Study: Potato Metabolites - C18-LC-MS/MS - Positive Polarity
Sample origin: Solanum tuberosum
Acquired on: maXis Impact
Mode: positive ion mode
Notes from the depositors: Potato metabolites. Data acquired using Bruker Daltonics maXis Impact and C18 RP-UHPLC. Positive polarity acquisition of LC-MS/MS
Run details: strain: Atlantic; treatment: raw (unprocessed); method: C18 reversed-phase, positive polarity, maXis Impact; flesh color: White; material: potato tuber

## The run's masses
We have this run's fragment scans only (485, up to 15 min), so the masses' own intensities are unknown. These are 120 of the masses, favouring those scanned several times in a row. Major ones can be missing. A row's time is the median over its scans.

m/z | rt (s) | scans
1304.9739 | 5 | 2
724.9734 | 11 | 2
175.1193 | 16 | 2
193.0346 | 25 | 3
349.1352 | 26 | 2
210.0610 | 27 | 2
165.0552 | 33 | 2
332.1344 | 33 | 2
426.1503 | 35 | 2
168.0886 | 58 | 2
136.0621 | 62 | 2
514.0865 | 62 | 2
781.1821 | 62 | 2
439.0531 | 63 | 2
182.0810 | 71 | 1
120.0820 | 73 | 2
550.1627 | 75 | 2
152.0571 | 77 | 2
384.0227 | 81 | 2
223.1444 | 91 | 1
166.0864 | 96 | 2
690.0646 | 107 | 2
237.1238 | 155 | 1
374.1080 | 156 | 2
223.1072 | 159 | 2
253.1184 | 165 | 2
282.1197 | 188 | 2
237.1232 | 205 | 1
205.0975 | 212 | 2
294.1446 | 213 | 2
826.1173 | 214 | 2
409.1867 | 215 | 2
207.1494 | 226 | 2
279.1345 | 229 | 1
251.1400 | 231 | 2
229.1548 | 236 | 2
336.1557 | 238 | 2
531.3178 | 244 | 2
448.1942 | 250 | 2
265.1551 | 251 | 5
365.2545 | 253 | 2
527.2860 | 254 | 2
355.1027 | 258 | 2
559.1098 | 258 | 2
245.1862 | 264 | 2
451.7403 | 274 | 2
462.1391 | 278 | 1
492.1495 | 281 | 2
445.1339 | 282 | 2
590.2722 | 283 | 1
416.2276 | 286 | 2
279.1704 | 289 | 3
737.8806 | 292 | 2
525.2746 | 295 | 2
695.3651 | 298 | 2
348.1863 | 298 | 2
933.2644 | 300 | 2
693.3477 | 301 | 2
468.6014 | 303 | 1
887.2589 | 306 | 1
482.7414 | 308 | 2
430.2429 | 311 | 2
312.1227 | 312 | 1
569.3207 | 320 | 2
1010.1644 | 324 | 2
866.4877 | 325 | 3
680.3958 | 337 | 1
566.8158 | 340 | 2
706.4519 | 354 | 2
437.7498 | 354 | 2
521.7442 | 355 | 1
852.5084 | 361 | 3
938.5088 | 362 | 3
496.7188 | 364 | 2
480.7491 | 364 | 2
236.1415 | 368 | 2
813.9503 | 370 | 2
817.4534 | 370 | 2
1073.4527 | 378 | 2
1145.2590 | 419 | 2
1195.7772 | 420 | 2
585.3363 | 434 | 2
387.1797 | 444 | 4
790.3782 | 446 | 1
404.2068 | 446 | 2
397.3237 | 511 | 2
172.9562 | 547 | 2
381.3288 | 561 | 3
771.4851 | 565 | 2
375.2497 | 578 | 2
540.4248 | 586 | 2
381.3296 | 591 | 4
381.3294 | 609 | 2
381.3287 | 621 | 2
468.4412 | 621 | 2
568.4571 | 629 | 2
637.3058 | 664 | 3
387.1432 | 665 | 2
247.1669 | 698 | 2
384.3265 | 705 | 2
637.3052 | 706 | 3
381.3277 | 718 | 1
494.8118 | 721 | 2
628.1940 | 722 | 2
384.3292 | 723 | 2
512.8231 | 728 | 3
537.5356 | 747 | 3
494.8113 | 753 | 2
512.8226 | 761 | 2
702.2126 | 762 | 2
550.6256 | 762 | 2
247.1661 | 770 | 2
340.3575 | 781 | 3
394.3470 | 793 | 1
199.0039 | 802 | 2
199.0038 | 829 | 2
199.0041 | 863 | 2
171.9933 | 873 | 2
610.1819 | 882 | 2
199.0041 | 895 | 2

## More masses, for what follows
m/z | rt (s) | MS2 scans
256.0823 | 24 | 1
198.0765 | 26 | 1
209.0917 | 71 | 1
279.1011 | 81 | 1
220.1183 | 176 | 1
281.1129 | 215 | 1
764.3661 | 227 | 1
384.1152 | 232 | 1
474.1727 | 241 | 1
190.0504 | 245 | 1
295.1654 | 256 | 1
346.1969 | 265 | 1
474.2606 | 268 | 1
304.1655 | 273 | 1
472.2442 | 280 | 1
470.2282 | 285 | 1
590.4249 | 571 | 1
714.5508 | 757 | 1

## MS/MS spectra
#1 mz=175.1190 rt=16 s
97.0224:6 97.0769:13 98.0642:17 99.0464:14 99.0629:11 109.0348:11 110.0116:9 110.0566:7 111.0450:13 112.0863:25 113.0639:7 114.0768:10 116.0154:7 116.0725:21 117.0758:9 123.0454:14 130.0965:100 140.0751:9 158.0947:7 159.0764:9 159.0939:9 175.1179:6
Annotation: [M+H]+ of C6H14N4O2; a weak lead is Arginine, NC(N)=NCCCC(N)C(=O)O or something close to it. (p = 0.58).
Structure candidates for C6H14N4O2 [M+H]+, most likely first:
  Arginine, NC(N)=NCCCC(N)C(=O)O, p=0.48
  other, p=0.52
Peaks:
  97.0769: C5H9N2+ (CH6N2O2 lost)
  112.0863: C5H10N3+ (CH5NO2 lost)
  130.0965: C5H12N3O+ (CH3NO lost)
  175.1179: C6H15N4O2+ (precursor)

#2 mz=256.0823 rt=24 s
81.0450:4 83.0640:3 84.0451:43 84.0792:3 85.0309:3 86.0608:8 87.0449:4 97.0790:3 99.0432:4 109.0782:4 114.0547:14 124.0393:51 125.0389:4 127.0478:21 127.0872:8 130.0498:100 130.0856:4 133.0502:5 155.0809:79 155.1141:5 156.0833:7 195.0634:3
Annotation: [M+H]+ of C11H13NO6; best candidate, uncertain: ribosylnicotinic acid, O=C([O-])c1ccc[n+](C2OC(CO)C(O)C2O)c1. (p = 0.67).
Structure candidates for C11H13NO6 [M+H]+, most likely first:
  ribosylnicotinic acid, O=C([O-])c1ccc[n+](C2OC(CO)C(O)C2O)c1, p=0.67
  other, p=0.33
Peaks:
  84.0451: C4H6NO+ (C7H8O5 lost)
  86.0608: C4H8NO+ (C7H6O5 lost)
  114.0547: C5H8NO2+ (C6H6O4 lost)
  124.0393: C6H6NO2+ (C5H8O4 lost)
  130.0498: C5H8NO3+ (C6H6O3 lost)
  133.0502: C5H9O4+ (C6H5NO2 lost)

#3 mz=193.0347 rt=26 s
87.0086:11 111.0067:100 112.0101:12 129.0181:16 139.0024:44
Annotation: [M+H]+ of C6H8O7, probably Citric acid, O=C(O)CC(O)(CC(=O)O)C(=O)O. (p = 0.84). Class: Carboxylic acids and derivatives.
Structure candidates for C6H8O7 [M+H]+, most likely first:
  Citric acid, O=C(O)CC(O)(CC(=O)O)C(=O)O, p=0.84
  other, p=0.16
Peaks:
  87.0086: C3H3O3+ (C3H6O4 lost)
  111.0067: C5H3O3+
  129.0181: C5H5O4+ (CH2O2 + H2O lost)

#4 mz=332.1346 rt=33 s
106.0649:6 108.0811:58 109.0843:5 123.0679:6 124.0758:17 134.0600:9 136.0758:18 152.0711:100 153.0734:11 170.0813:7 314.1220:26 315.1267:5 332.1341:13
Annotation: [M+H]+ of C14H21NO8; a weak lead is Pyridoxine + O-Hex, Cc1ncc(COC2OC(CO)C(O)C(O)C2O)c(CO)c1O or something close to it. (p = 0.67). Class: Pyridines and derivatives.
Structure candidates for C14H21NO8 [M+H]+, most likely first:
  Pyridoxine + O-Hex, Cc1ncc(COC2OC(CO)C(O)C(O)C2O)c(CO)c1O, p=0.24
  Cc1ncc(COCC2OC(O)C(O)C(O)C2O)c(CO)c1O, p=0.06
  Cc1ncc(COC2(CO)OC(CO)C(O)C2O)c(CO)c1O, p=0.04
  other, p=0.66
Peaks:
  106.0649: C7H8N+
  108.0811: C7H10N+
  124.0758: C7H10NO+
  134.0600: C8H8NO+ (C6H14O7 lost)
  136.0758: C8H10NO+ (C6H12O7 lost)
  152.0711: C8H10NO2+ (C6H12O6 lost)
  170.0813: C8H12NO3+ (C6H10O5 lost)
  314.1220: C14H20NO7+ (H2O lost)
  332.1341: C14H22NO8+ (precursor)

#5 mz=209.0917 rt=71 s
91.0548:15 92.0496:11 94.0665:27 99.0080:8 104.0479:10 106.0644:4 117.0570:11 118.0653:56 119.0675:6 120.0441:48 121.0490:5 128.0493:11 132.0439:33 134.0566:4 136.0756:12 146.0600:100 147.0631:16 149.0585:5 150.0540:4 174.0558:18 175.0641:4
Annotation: C10H12N2O3, seen as [M+H]+. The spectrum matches Kynurenine, Nc1ccccc1C(=O)CC(N)C(=O)O (MSI level 2).
Peaks:
  91.0548: C7H7+ (C3H6N2O3 lost)
  92.0496: C6H6N+ (piece *c1ccccc1N)
  99.0080: C4H3O3+ (C6H10N2 lost)
  117.0570: C8H7N+•
  118.0653: C8H8N+ (C2H5NO3 lost)
  120.0441: C7H6NO+ (piece *C(=O)c1ccccc1N)
  128.0493: C9H6N+
  132.0439: C8H6NO+ (C2H7NO2 lost)
  136.0756: C8H10NO+ (piece *CC(=O)c1ccccc1N)
  146.0600: C9H8NO+ (CH5NO2 lost)
  174.0558: C10H8NO2+ (H2O + NH3 lost)

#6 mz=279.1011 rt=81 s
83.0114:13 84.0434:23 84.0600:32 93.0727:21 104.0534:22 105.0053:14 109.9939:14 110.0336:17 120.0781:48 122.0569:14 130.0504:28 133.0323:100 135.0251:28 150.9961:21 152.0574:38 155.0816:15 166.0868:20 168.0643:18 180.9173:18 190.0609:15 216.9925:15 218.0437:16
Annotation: Likely gamma-Glutamylmethionine, CSCCC(NC(=O)CCC(N)C(=O)O)C(=O)O or a close isomer (C10H18N2O5S, [M+H]+). A better scan would help confirm this. (p = 0.71).
Structure candidates for C10H18N2O5S [M+H]+, most likely first:
  gamma-Glutamylmethionine, CSCCC(NC(=O)CCC(N)C(=O)O)C(=O)O, p=0.38
  other, p=0.62
Peaks:
  84.0434: C4H6NO+ (C6H13NO4S lost)
  104.0534: C4H10NS+ (C6H9NO5 lost)
  109.9939: C4H2N2S+•
  130.0504: C5H8NO3+ (C5H11NO2S lost)
  133.0323: C5H9O2S+ (C5H10N2O3 lost)
  135.0251: C8H7S+
  152.0574: C7H8N2O2+•
  155.0816: C7H11N2O2+ (C3H8O3S lost)
  166.0868: C9H12NO2+
  168.0643: C8H10NO3+

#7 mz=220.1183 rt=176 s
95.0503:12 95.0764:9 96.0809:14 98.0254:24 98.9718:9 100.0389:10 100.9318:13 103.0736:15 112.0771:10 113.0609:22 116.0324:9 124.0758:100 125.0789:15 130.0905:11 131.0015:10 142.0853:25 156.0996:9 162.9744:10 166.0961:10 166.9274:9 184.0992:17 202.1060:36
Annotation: [M+H]+ of C9H17NO5; best candidate, uncertain: pantothenic acid, CC(C)(CO)C(O)C(=O)NCCC(=O)O. (p = 0.58).
Structure candidates for C9H17NO5 [M+H]+, most likely first:
  pantothenic acid, CC(C)(CO)C(O)C(=O)NCCC(=O)O, p=0.58
  other, p=0.42
Peaks:
  95.0503: C6H7O+
  96.0809: C6H10N+ (C3H8O5 lost)
  100.0389: C4H6NO2+ (C5H12O3 lost)
  113.0609: C6H9O2+ (C3H9NO3 lost)
  124.0758: C7H10NO+
  142.0853: C7H12NO2+ (C2H6O3 lost)
  202.1060: C9H16NO4+ (H2O lost)

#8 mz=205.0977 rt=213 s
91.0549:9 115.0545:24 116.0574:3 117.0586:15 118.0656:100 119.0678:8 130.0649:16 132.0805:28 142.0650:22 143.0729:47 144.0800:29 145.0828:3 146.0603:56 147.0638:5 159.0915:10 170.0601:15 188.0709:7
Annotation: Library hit: Tryptophan; C11H12N2O2; [M+H]+; OC(=O)C(N)Cc1c[nH]c2ccccc12.
Peaks:
  91.0549: C7H7+ (C4H6N2O2 lost)
  115.0545: C9H7+ (C2H6N2O2 lost)
  117.0586: C8H7N+•
  118.0656: C8H8N+ (piece *c1c[nH]c2ccccc12)
  130.0649: C9H8N+ indolylmethyl (quinolinium)
  132.0805: C9H10N+ (piece *Cc1c[nH]c2ccccc12)
  142.0650: C10H8N+ (CH5NO2 lost)
  143.0729: C10H9N+•
  144.0800: C10H10N+ (CH3NO2 lost)
  146.0603: C9H8NO+ (C2H5NO lost)
  159.0915: C10H11N2+ tryptophan immonium
  170.0601: C11H8NO+ (H2O + NH3 lost)
  188.0709: C11H10NO2+ (NH3 lost)

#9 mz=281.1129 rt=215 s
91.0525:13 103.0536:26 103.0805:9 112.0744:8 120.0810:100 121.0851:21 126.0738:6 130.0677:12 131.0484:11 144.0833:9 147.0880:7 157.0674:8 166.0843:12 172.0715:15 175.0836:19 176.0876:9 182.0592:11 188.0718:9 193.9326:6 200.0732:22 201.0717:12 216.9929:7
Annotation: Asp-Phe, NC(CC(=O)O)C(=O)NC(Cc1ccccc1)C(=O)O or a close isomer (C13H16N2O5, [M+H]+). (p = 0.94).
Structure candidates for C13H16N2O5 [M+H]+, most likely first:
  Asp-Phe, NC(CC(=O)O)C(=O)NC(Cc1ccccc1)C(=O)O, p=0.47
  other, p=0.53
Peaks:
  103.0536: C8H7+ (C5H10N2O5 lost)
  120.0810: C8H10N+ (C5H7NO5 lost)
  131.0484: C9H7O+ (C4H10N2O4 lost)
  182.0592: C12H8NO+
  188.0718: C11H10NO2+ (C2H7NO3 lost)

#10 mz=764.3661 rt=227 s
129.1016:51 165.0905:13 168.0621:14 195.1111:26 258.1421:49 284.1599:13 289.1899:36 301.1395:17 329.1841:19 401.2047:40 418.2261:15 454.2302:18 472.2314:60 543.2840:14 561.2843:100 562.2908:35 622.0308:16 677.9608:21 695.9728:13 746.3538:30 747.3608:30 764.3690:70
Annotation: [M+H]+ of C31H53N7O15; a weak lead is CC(=O)NC1C(O)OC(CO)C(O)C1OC(C)C(=O)NC(C)C(=O)NC(CCC(=O)NC(CCCCN)C(=O)NC(C)C(=O)NC(C)C(=O)O)C(=O)O or something close to it. (p = 0.56). Class: Polypeptides.
Peaks:
  129.1016: C6H13N2O+
  165.0905: C10H13O2+
  258.1421: C6H20N5O6+
  472.2314: C21H34N3O9+
  562.2908: C20H44N5O13+
  746.3538: C31H52N7O14+ (H2O lost)
  747.3608: C31H53N7O14+•
  764.3690: C31H54N7O15+ (precursor)

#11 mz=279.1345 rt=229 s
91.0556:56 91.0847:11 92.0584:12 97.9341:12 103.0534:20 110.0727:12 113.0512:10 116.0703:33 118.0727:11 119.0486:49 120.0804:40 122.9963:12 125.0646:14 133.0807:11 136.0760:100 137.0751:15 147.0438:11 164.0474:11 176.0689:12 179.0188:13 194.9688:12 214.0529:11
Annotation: Likely tyrosyl-proline, NC(Cc1ccc(O)cc1)C(=O)N1CCCC1C(=O)O or a close isomer (C14H18N2O4, [M+H]+). (p = 0.83). Class: Carboxylic acids and derivatives. A better scan would help confirm this.
Peaks:
  103.0534: C8H7+ (C6H12N2O4 lost)
  116.0703: C5H10NO2+ (C9H9NO2 lost)
  119.0486: C8H7O+ (C6H12N2O3 lost)
  120.0804: C8H10N+ (C6H9NO4 lost)
  136.0760: C8H10NO+ (C6H9NO3 lost)
  147.0438: C9H7O2+ (C5H12N2O2 lost)
  164.0474: C9H8O3+•

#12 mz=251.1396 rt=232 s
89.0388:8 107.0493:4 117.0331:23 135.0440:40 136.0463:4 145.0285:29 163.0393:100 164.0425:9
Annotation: C13H18N2O3, seen as [M+H]+. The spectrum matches Caffeoyl putrescin, NCCCCNC(=O)C=Cc1ccc(O)c(O)c1 (MSI level 2). Isomers are not excluded.
Peaks:
  117.0331: C8H5O+ (C5H14N2O2 lost)
  135.0440: C8H7O2+ (piece *C=Cc1ccc(O)c(O)c1)
  163.0393: C9H7O3+ caffeoyl acylium

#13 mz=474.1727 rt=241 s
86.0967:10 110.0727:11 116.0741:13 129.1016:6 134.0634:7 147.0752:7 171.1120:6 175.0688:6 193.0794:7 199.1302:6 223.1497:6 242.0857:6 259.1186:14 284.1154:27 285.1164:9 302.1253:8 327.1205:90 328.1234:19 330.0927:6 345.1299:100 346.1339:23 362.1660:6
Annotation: [M+H]+ of C20H23N7O7, probably Folinic acid, Nc1nc(=O)c2c([nH]1)NCC(CNc1ccc(C(=O)NC(CCC(=O)O)C(=O)O)cc1)N2C=O. (p = 0.70).
Structure candidates for C20H23N7O7 [M+H]+, most likely first:
  Folinic acid, Nc1nc(=O)c2c([nH]1)NCC(CNc1ccc(C(=O)NC(CCC(=O)O)C(=O)O)cc1)N2C=O, p=0.70
  CN1C(=O)c2nc(N)nc(=O)n2CC1CNc1ccc(C(=O)NC(CCC(=O)O)C(=O)O)cc1, p=0.05
  10-Formyltetrahydrofolate, Nc1nc2c(c(=O)[nH]1)NC(CN(C=O)c1ccc(C(=O)NC(CCC(=O)O)C(=O)O)cc1)CN2, p=0.03
  other, p=0.22
Peaks:
  86.0967: C5H12N+
  129.1016: C6H13N2O+
  171.1120: C8H15N2O2+
  199.1302: C7H15N6O+
  284.1154: C14H14N5O2+ (C6H10N2O5 lost)
  330.0927: C13H12N7O4+ (C7H12O3 lost)
  345.1299: C15H17N6O4+ (C5H7NO3 lost)

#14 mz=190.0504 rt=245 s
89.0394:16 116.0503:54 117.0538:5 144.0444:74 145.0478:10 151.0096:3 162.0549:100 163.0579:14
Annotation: Level 3: C10H7NO3 | [M+H]+ | Kynurenic acid or isomer | O=C(O)c1cc(O)c2ccccc2n1 Alternative with the same formula: 1-oxo-1,2-dihydroisoquinoline-3-carboxylic acid (O=C(O)c1cc2ccccc2c(=O)[nH]1).
Peaks:
  89.0394: C7H5+ (C3H3NO3 lost)
  116.0503: C8H6N+ (C2H2O3 lost)
  144.0444: C9H6NO+ (CH2O2 lost)
  162.0549: C9H8NO2+ (CO lost)

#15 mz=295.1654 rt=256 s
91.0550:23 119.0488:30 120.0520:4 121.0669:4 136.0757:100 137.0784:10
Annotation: Neutral formula C15H22N2O4 ([M+H]+); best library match H-Tyr-Leu-OH, SMILES CC(C)CC(NC(=O)C(N)Cc1ccc(O)cc1)C(=O)O. Ambiguous: H-Tyr-Ile-OH (CCC(C)C(NC(=O)C(N)Cc1ccc(O)cc1)C(=O)O) fits too.
Peaks:
  91.0550: C7H7+
  119.0488: C8H7O+ (C7H16N2O3 lost)
  136.0757: C8H10NO+ (C7H13NO3 lost)

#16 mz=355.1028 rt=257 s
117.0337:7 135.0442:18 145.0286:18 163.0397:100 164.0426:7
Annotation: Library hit: Chlorogenic Acid; C16H18O9; [M+H]+; O=C(C=Cc1ccc(O)c(O)c1)OC1CC(O)(C(=O)O)CC(O)C1O. Alternative with the same formula: Cryptochlorogenic acid (O=C(C=Cc1ccc(O)c(O)c1)OC1C(O)CC(O)(C(=O)O)CC1O).
Peaks:
  117.0337: C8H5O+
  135.0442: C8H7O2+
  145.0286: C9H5O2+
  163.0397: C9H7O3+ (C7H12O6 lost)

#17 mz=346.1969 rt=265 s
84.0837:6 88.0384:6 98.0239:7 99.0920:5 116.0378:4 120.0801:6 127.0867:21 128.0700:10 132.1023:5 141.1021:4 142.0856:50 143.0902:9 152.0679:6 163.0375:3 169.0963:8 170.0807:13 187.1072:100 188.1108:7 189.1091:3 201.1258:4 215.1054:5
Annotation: [M+H]+ of C15H27N3O6; a weak lead is Asp-Val-Leu, CC(C)CC(NC(=O)C(NC(=O)C(N)CC(=O)O)C(C)C)C(=O)O or something close to it. (p = 0.50). Class: Polypeptides.
Structure candidates for C15H27N3O6 [M+H]+, most likely first:
  Asp-Val-Leu, CC(C)CC(NC(=O)C(NC(=O)C(N)CC(=O)O)C(C)C)C(=O)O, p=0.17
  Asp-Val-Ile, CCC(C)C(NC(=O)C(NC(=O)C(N)CC(=O)O)C(C)C)C(=O)O, p=0.08
  other, p=0.75
Peaks:
  88.0384: C3H6NO2+
  98.0239: C4H4NO2+
  99.0920: C5H11N2+
  120.0801: C8H10N+
  127.0867: C6H11N2O+
  128.0700: C6H10NO2+
  132.1023: C6H14NO2+
  141.1021: C7H13N2O+
  142.0856: C7H12NO2+
  169.0963: C8H13N2O2+ (C7H15NO4 lost)
  170.0807: C8H12NO3+ (C7H16N2O3 lost)
  187.1072: C8H15N2O3+ (C7H13NO3 lost)

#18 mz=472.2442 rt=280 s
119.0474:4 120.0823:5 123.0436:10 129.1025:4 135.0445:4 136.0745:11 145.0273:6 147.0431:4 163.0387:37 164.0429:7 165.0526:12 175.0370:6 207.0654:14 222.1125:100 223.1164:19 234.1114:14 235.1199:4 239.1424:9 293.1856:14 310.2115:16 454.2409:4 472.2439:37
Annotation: [M+H]+ of C25H33N3O6; best candidate, uncertain: O=C(C=Cc1ccc(O)c(O)c1)NCCCCNCCCNC(=O)CCc1ccc(O)c(O)c1. (p = 0.59). Class: Phenols.
Structure candidates for C25H33N3O6 [M+H]+, most likely first:
  O=C(C=Cc1ccc(O)c(O)c1)NCCCCNCCCNC(=O)CCc1ccc(O)c(O)c1, p=0.59
  other, p=0.41
Peaks:
  123.0436: C7H7O2+
  129.1025: C6H13N2O+
  135.0445: C8H7O2+
  136.0745: C8H10NO+
  163.0387: C9H7O3+
  165.0526: C7H7N3O2+•
  207.0654: C11H11O4+
  222.1125: C12H16NO3+
  234.1114: C13H16NO3+
  239.1424: C17H19O+
  293.1856: C16H25N2O3+ (C9H9NO3 lost)
  310.2115: C16H28N3O3+ (C9H6O3 lost)
  472.2439: C25H34N3O6+ (precursor)

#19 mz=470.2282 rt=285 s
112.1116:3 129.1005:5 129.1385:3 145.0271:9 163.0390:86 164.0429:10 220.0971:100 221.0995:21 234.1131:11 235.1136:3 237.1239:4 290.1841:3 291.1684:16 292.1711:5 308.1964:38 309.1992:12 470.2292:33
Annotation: [M+H]+, C25H31N3O6, O=C(C=Cc1ccc(O)c(O)c1)NCCCCNCCCNC(=O)C=Cc1ccc(O)c(O)c1, Di-caffeoyl-spermidine [level 2] Regioisomers cannot be ruled out by MS2.
Peaks:
  129.1385: C7H17N2+
  163.0390: C9H7O3+ caffeoyl acylium
  220.0971: C12H14NO3+ (piece *CCCNC(=O)C=Cc1ccc(O)c(O)c1)
  234.1131: C13H16NO3+ (piece *CCCCNC(=O)C=Cc1ccc(O)c(O)c1)
  308.1964: C16H26N3O3+ (C9H6O3 lost)
  470.2292: C25H32N3O6+ (precursor)

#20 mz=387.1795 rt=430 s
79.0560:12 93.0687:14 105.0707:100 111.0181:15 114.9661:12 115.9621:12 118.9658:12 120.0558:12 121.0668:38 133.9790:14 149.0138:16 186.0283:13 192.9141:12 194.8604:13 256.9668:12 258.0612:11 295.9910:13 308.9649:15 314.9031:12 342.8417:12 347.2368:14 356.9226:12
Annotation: [M+H]+ of C22H26O6; best candidate, uncertain: Cc1ccc(C2OC3COC(c4ccc(C)cc4)OC3C(C(O)CO)O2)cc1. Some main peaks are unassigned, so the spectrum may be mixed.

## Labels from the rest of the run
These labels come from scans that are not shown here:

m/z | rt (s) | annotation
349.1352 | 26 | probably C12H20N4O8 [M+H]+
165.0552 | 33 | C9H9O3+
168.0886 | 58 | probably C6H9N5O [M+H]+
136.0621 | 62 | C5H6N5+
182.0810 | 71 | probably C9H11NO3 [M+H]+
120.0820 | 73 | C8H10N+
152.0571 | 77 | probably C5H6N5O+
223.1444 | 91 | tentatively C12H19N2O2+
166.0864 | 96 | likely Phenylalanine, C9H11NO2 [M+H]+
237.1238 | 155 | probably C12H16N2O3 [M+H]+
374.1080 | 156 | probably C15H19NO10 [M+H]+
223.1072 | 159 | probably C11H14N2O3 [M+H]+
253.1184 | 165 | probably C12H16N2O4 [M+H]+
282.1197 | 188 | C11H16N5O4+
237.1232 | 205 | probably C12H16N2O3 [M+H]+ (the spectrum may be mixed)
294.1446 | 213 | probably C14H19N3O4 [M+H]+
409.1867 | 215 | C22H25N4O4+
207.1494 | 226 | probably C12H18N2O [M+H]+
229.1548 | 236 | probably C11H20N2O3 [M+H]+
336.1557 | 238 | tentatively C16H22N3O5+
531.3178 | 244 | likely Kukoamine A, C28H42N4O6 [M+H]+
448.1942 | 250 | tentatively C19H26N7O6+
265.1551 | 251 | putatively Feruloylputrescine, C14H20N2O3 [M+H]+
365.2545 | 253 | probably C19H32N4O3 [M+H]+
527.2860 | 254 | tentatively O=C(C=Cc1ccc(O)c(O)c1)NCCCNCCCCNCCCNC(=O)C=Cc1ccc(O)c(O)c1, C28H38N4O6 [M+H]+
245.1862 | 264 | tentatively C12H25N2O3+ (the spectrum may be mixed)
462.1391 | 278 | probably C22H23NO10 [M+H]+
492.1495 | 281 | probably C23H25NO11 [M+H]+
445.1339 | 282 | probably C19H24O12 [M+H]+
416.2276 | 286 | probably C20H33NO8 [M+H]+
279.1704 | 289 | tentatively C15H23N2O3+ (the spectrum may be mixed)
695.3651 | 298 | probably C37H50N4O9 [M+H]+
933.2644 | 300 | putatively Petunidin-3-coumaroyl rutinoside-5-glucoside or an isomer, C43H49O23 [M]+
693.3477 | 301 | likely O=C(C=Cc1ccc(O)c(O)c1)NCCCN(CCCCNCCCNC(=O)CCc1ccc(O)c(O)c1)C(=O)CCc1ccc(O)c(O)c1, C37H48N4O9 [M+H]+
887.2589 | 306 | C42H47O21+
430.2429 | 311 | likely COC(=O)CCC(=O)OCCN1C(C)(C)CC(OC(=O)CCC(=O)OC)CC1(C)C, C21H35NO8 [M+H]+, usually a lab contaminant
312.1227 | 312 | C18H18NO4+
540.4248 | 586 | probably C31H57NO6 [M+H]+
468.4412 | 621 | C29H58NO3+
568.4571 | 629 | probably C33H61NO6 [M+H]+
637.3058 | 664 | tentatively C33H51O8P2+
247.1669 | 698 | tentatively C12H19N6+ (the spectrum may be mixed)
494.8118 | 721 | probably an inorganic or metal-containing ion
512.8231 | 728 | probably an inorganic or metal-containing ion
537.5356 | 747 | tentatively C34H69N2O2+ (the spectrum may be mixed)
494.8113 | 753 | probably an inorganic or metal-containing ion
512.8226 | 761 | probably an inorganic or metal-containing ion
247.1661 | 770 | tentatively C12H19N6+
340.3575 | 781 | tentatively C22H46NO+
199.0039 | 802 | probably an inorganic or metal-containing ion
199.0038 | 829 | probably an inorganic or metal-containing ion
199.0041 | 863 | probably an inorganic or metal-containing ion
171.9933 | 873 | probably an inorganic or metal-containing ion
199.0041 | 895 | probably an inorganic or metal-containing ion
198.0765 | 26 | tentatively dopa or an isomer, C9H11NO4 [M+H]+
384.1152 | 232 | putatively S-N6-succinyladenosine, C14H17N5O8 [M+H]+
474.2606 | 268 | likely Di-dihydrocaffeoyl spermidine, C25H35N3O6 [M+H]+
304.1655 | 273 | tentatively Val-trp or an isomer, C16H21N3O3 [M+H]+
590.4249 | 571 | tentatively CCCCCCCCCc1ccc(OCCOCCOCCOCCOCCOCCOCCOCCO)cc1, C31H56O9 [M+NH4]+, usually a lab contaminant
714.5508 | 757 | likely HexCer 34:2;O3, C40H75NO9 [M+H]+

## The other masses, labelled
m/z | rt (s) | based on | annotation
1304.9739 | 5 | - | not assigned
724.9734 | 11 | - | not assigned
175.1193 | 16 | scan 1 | tentatively Arginine or an isomer, C6H14N4O2 [M+H]+
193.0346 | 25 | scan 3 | likely Citric acid, C6H8O7 [M+H]+
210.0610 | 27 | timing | probably [M+NH4]+ of the molecule that gives 193.0346 (likely Citric acid)
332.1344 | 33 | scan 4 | tentatively Pyridoxine + O-Hex or an isomer, C14H21NO8 [M+H]+
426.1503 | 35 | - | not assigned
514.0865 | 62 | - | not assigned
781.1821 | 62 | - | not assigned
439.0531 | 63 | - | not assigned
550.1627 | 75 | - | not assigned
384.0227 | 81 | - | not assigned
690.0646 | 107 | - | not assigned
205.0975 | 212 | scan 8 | putatively Tryptophan, C11H12N2O2 [M+H]+
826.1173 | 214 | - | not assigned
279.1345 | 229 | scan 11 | likely tyrosyl-proline or an isomer, C14H18N2O4 [M+H]+
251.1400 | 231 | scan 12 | putatively Caffeoyl putrescin, C13H18N2O3 [M+H]+
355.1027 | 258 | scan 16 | putatively Chlorogenic Acid or an isomer, C16H18O9 [M+H]+
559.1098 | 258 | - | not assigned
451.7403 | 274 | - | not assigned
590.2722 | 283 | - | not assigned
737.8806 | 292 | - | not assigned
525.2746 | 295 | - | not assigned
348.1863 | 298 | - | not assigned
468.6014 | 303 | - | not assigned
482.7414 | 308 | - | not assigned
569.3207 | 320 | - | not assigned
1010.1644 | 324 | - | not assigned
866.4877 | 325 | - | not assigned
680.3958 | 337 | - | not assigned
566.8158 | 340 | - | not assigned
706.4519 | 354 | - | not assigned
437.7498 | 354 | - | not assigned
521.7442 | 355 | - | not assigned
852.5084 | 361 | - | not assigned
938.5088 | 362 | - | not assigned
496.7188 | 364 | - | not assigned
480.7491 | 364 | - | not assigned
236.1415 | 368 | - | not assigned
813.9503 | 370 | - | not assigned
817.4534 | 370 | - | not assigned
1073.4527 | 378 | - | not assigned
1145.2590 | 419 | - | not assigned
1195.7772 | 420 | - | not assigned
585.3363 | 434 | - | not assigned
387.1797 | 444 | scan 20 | tentatively Cc1ccc(C2OC3COC(c4ccc(C)cc4)OC3C(C(O)CO)O2)cc1, C22H26O6 [M+H]+ (the spectrum may be mixed)
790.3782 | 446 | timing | probably [2M+NH4]+ of the molecule that gives 387.1797 (C22H26O6)
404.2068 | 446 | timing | probably [M+NH4]+ of the molecule that gives 387.1797 (C22H26O6)
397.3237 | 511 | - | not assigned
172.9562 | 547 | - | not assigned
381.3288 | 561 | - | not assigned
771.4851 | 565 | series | likely an ethoxylated polymer, in a series with steps of C2H4O
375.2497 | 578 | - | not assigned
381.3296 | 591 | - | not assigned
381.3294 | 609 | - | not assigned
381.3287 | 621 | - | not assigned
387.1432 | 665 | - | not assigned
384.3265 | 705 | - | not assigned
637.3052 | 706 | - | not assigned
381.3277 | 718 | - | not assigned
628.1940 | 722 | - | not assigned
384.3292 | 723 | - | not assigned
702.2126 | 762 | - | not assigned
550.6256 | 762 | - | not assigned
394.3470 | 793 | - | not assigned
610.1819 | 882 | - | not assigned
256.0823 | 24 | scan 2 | tentatively ribosylnicotinic acid, C11H13NO6 [M+H]+
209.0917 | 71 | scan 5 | putatively Kynurenine, C10H12N2O3 [M+H]+
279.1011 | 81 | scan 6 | likely gamma-Glutamylmethionine or an isomer, C10H18N2O5S [M+H]+
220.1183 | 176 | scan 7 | tentatively pantothenic acid, C9H17NO5 [M+H]+
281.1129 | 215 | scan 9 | Asp-Phe or an isomer, C13H16N2O5 [M+H]+
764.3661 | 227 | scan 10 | tentatively CC(=O)NC1C(O)OC(CO)C(O)C1OC(C)C(=O)NC(C)C(=O)NC(CCC(=O)NC(CCCCN)C(=O)NC(C)C(=O)NC(C)C(=O)O)C(=O)O or an isomer, C31H53N7O15 [M+H]+
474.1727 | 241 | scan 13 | likely Folinic acid, C20H23N7O7 [M+H]+
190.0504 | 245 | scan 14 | tentatively Kynurenic acid or an isomer, C10H7NO3 [M+H]+
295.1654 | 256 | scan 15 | putatively H-Tyr-Leu-OH or an isomer, C15H22N2O4 [M+H]+
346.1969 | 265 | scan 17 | tentatively Asp-Val-Leu or an isomer, C15H27N3O6 [M+H]+
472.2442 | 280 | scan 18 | tentatively O=C(C=Cc1ccc(O)c(O)c1)NCCCCNCCCNC(=O)CCc1ccc(O)c(O)c1, C25H33N3O6 [M+H]+
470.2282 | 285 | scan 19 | putatively Di-caffeoyl-spermidine, C25H31N3O6 [M+H]+

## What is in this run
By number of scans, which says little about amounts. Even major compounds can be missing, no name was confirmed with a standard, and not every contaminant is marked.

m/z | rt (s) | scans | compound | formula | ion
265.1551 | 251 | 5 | putatively Feruloylputrescine | C14H20N2O3 | [M+H]+
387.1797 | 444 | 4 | tentatively Cc1ccc(C2OC3COC(c4ccc(C)cc4)OC3C(C(O)CO)O2)cc1 (the spectrum may be mixed) | C22H26O6 | [M+H]+
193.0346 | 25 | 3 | likely Citric acid | C6H8O7 | [M+H]+
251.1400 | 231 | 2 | putatively Caffeoyl putrescin | C13H18N2O3 | [M+H]+
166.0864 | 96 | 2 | likely Phenylalanine | C9H11NO2 | [M+H]+
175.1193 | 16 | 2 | tentatively Arginine or an isomer | C6H14N4O2 | [M+H]+
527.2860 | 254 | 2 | tentatively O=C(C=Cc1ccc(O)c(O)c1)NCCCNCCCCNCCCNC(=O)C=Cc1ccc(O)c(O)c1 | C28H38N4O6 | [M+H]+
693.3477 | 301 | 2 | likely O=C(C=Cc1ccc(O)c(O)c1)NCCCN(CCCCNCCCNC(=O)CCc1ccc(O)c(O)c1)C(=O)CCc1ccc(O)c(O)c1 | C37H48N4O9 | [M+H]+
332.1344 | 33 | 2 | tentatively Pyridoxine + O-Hex or an isomer | C14H21NO8 | [M+H]+
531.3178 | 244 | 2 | likely Kukoamine A | C28H42N4O6 | [M+H]+
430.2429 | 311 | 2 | likely COC(=O)CCC(=O)OCCN1C(C)(C)CC(OC(=O)CCC(=O)OC)CC1(C)C, usually a lab contaminant | C21H35NO8 | [M+H]+
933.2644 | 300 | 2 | putatively Petunidin-3-coumaroyl rutinoside-5-glucoside or an isomer | C43H49O23 | [M]+
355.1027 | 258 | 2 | putatively Chlorogenic Acid or an isomer | C16H18O9 | [M+H]+
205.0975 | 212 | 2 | putatively Tryptophan | C11H12N2O2 | [M+H]+
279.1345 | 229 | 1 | likely tyrosyl-proline or an isomer | C14H18N2O4 | [M+H]+
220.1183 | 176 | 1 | tentatively pantothenic acid | C9H17NO5 | [M+H]+
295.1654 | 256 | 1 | putatively H-Tyr-Leu-OH or an isomer | C15H22N2O4 | [M+H]+
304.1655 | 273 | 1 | tentatively Val-trp or an isomer | C16H21N3O3 | [M+H]+
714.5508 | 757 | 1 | likely HexCer 34:2;O3 | C40H75NO9 | [M+H]+
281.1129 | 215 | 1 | Asp-Phe or an isomer | C13H16N2O5 | [M+H]+
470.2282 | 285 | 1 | putatively Di-caffeoyl-spermidine | C25H31N3O6 | [M+H]+
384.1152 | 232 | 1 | putatively S-N6-succinyladenosine | C14H17N5O8 | [M+H]+
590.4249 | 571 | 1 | tentatively CCCCCCCCCc1ccc(OCCOCCOCCOCCOCCOCCOCCOCCO)cc1, usually a lab contaminant | C31H56O9 | [M+NH4]+
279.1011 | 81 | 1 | likely gamma-Glutamylmethionine or an isomer | C10H18N2O5S | [M+H]+
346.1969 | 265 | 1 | tentatively Asp-Val-Leu or an isomer | C15H27N3O6 | [M+H]+
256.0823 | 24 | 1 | tentatively ribosylnicotinic acid | C11H13NO6 | [M+H]+
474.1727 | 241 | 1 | likely Folinic acid | C20H23N7O7 | [M+H]+
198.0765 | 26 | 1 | tentatively dopa or an isomer | C9H11NO4 | [M+H]+
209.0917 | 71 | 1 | putatively Kynurenine | C10H12N2O3 | [M+H]+
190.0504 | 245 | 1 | tentatively Kynurenic acid or an isomer | C10H7NO3 | [M+H]+
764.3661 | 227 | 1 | tentatively CC(=O)NC1C(O)OC(CO)C(O)C1OC(C)C(=O)NC(C)C(=O)NC(CCC(=O)NC(CCCCN)C(=O)NC(C)C(=O)NC(C)C(=O)O)C(=O)O or an isomer | C31H53N7O15 | [M+H]+
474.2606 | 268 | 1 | likely Di-dihydrocaffeoyl spermidine | C25H35N3O6 | [M+H]+
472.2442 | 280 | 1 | tentatively O=C(C=Cc1ccc(O)c(O)c1)NCCCCNCCCNC(=O)CCc1ccc(O)c(O)c1 | C25H33N3O6 | [M+H]+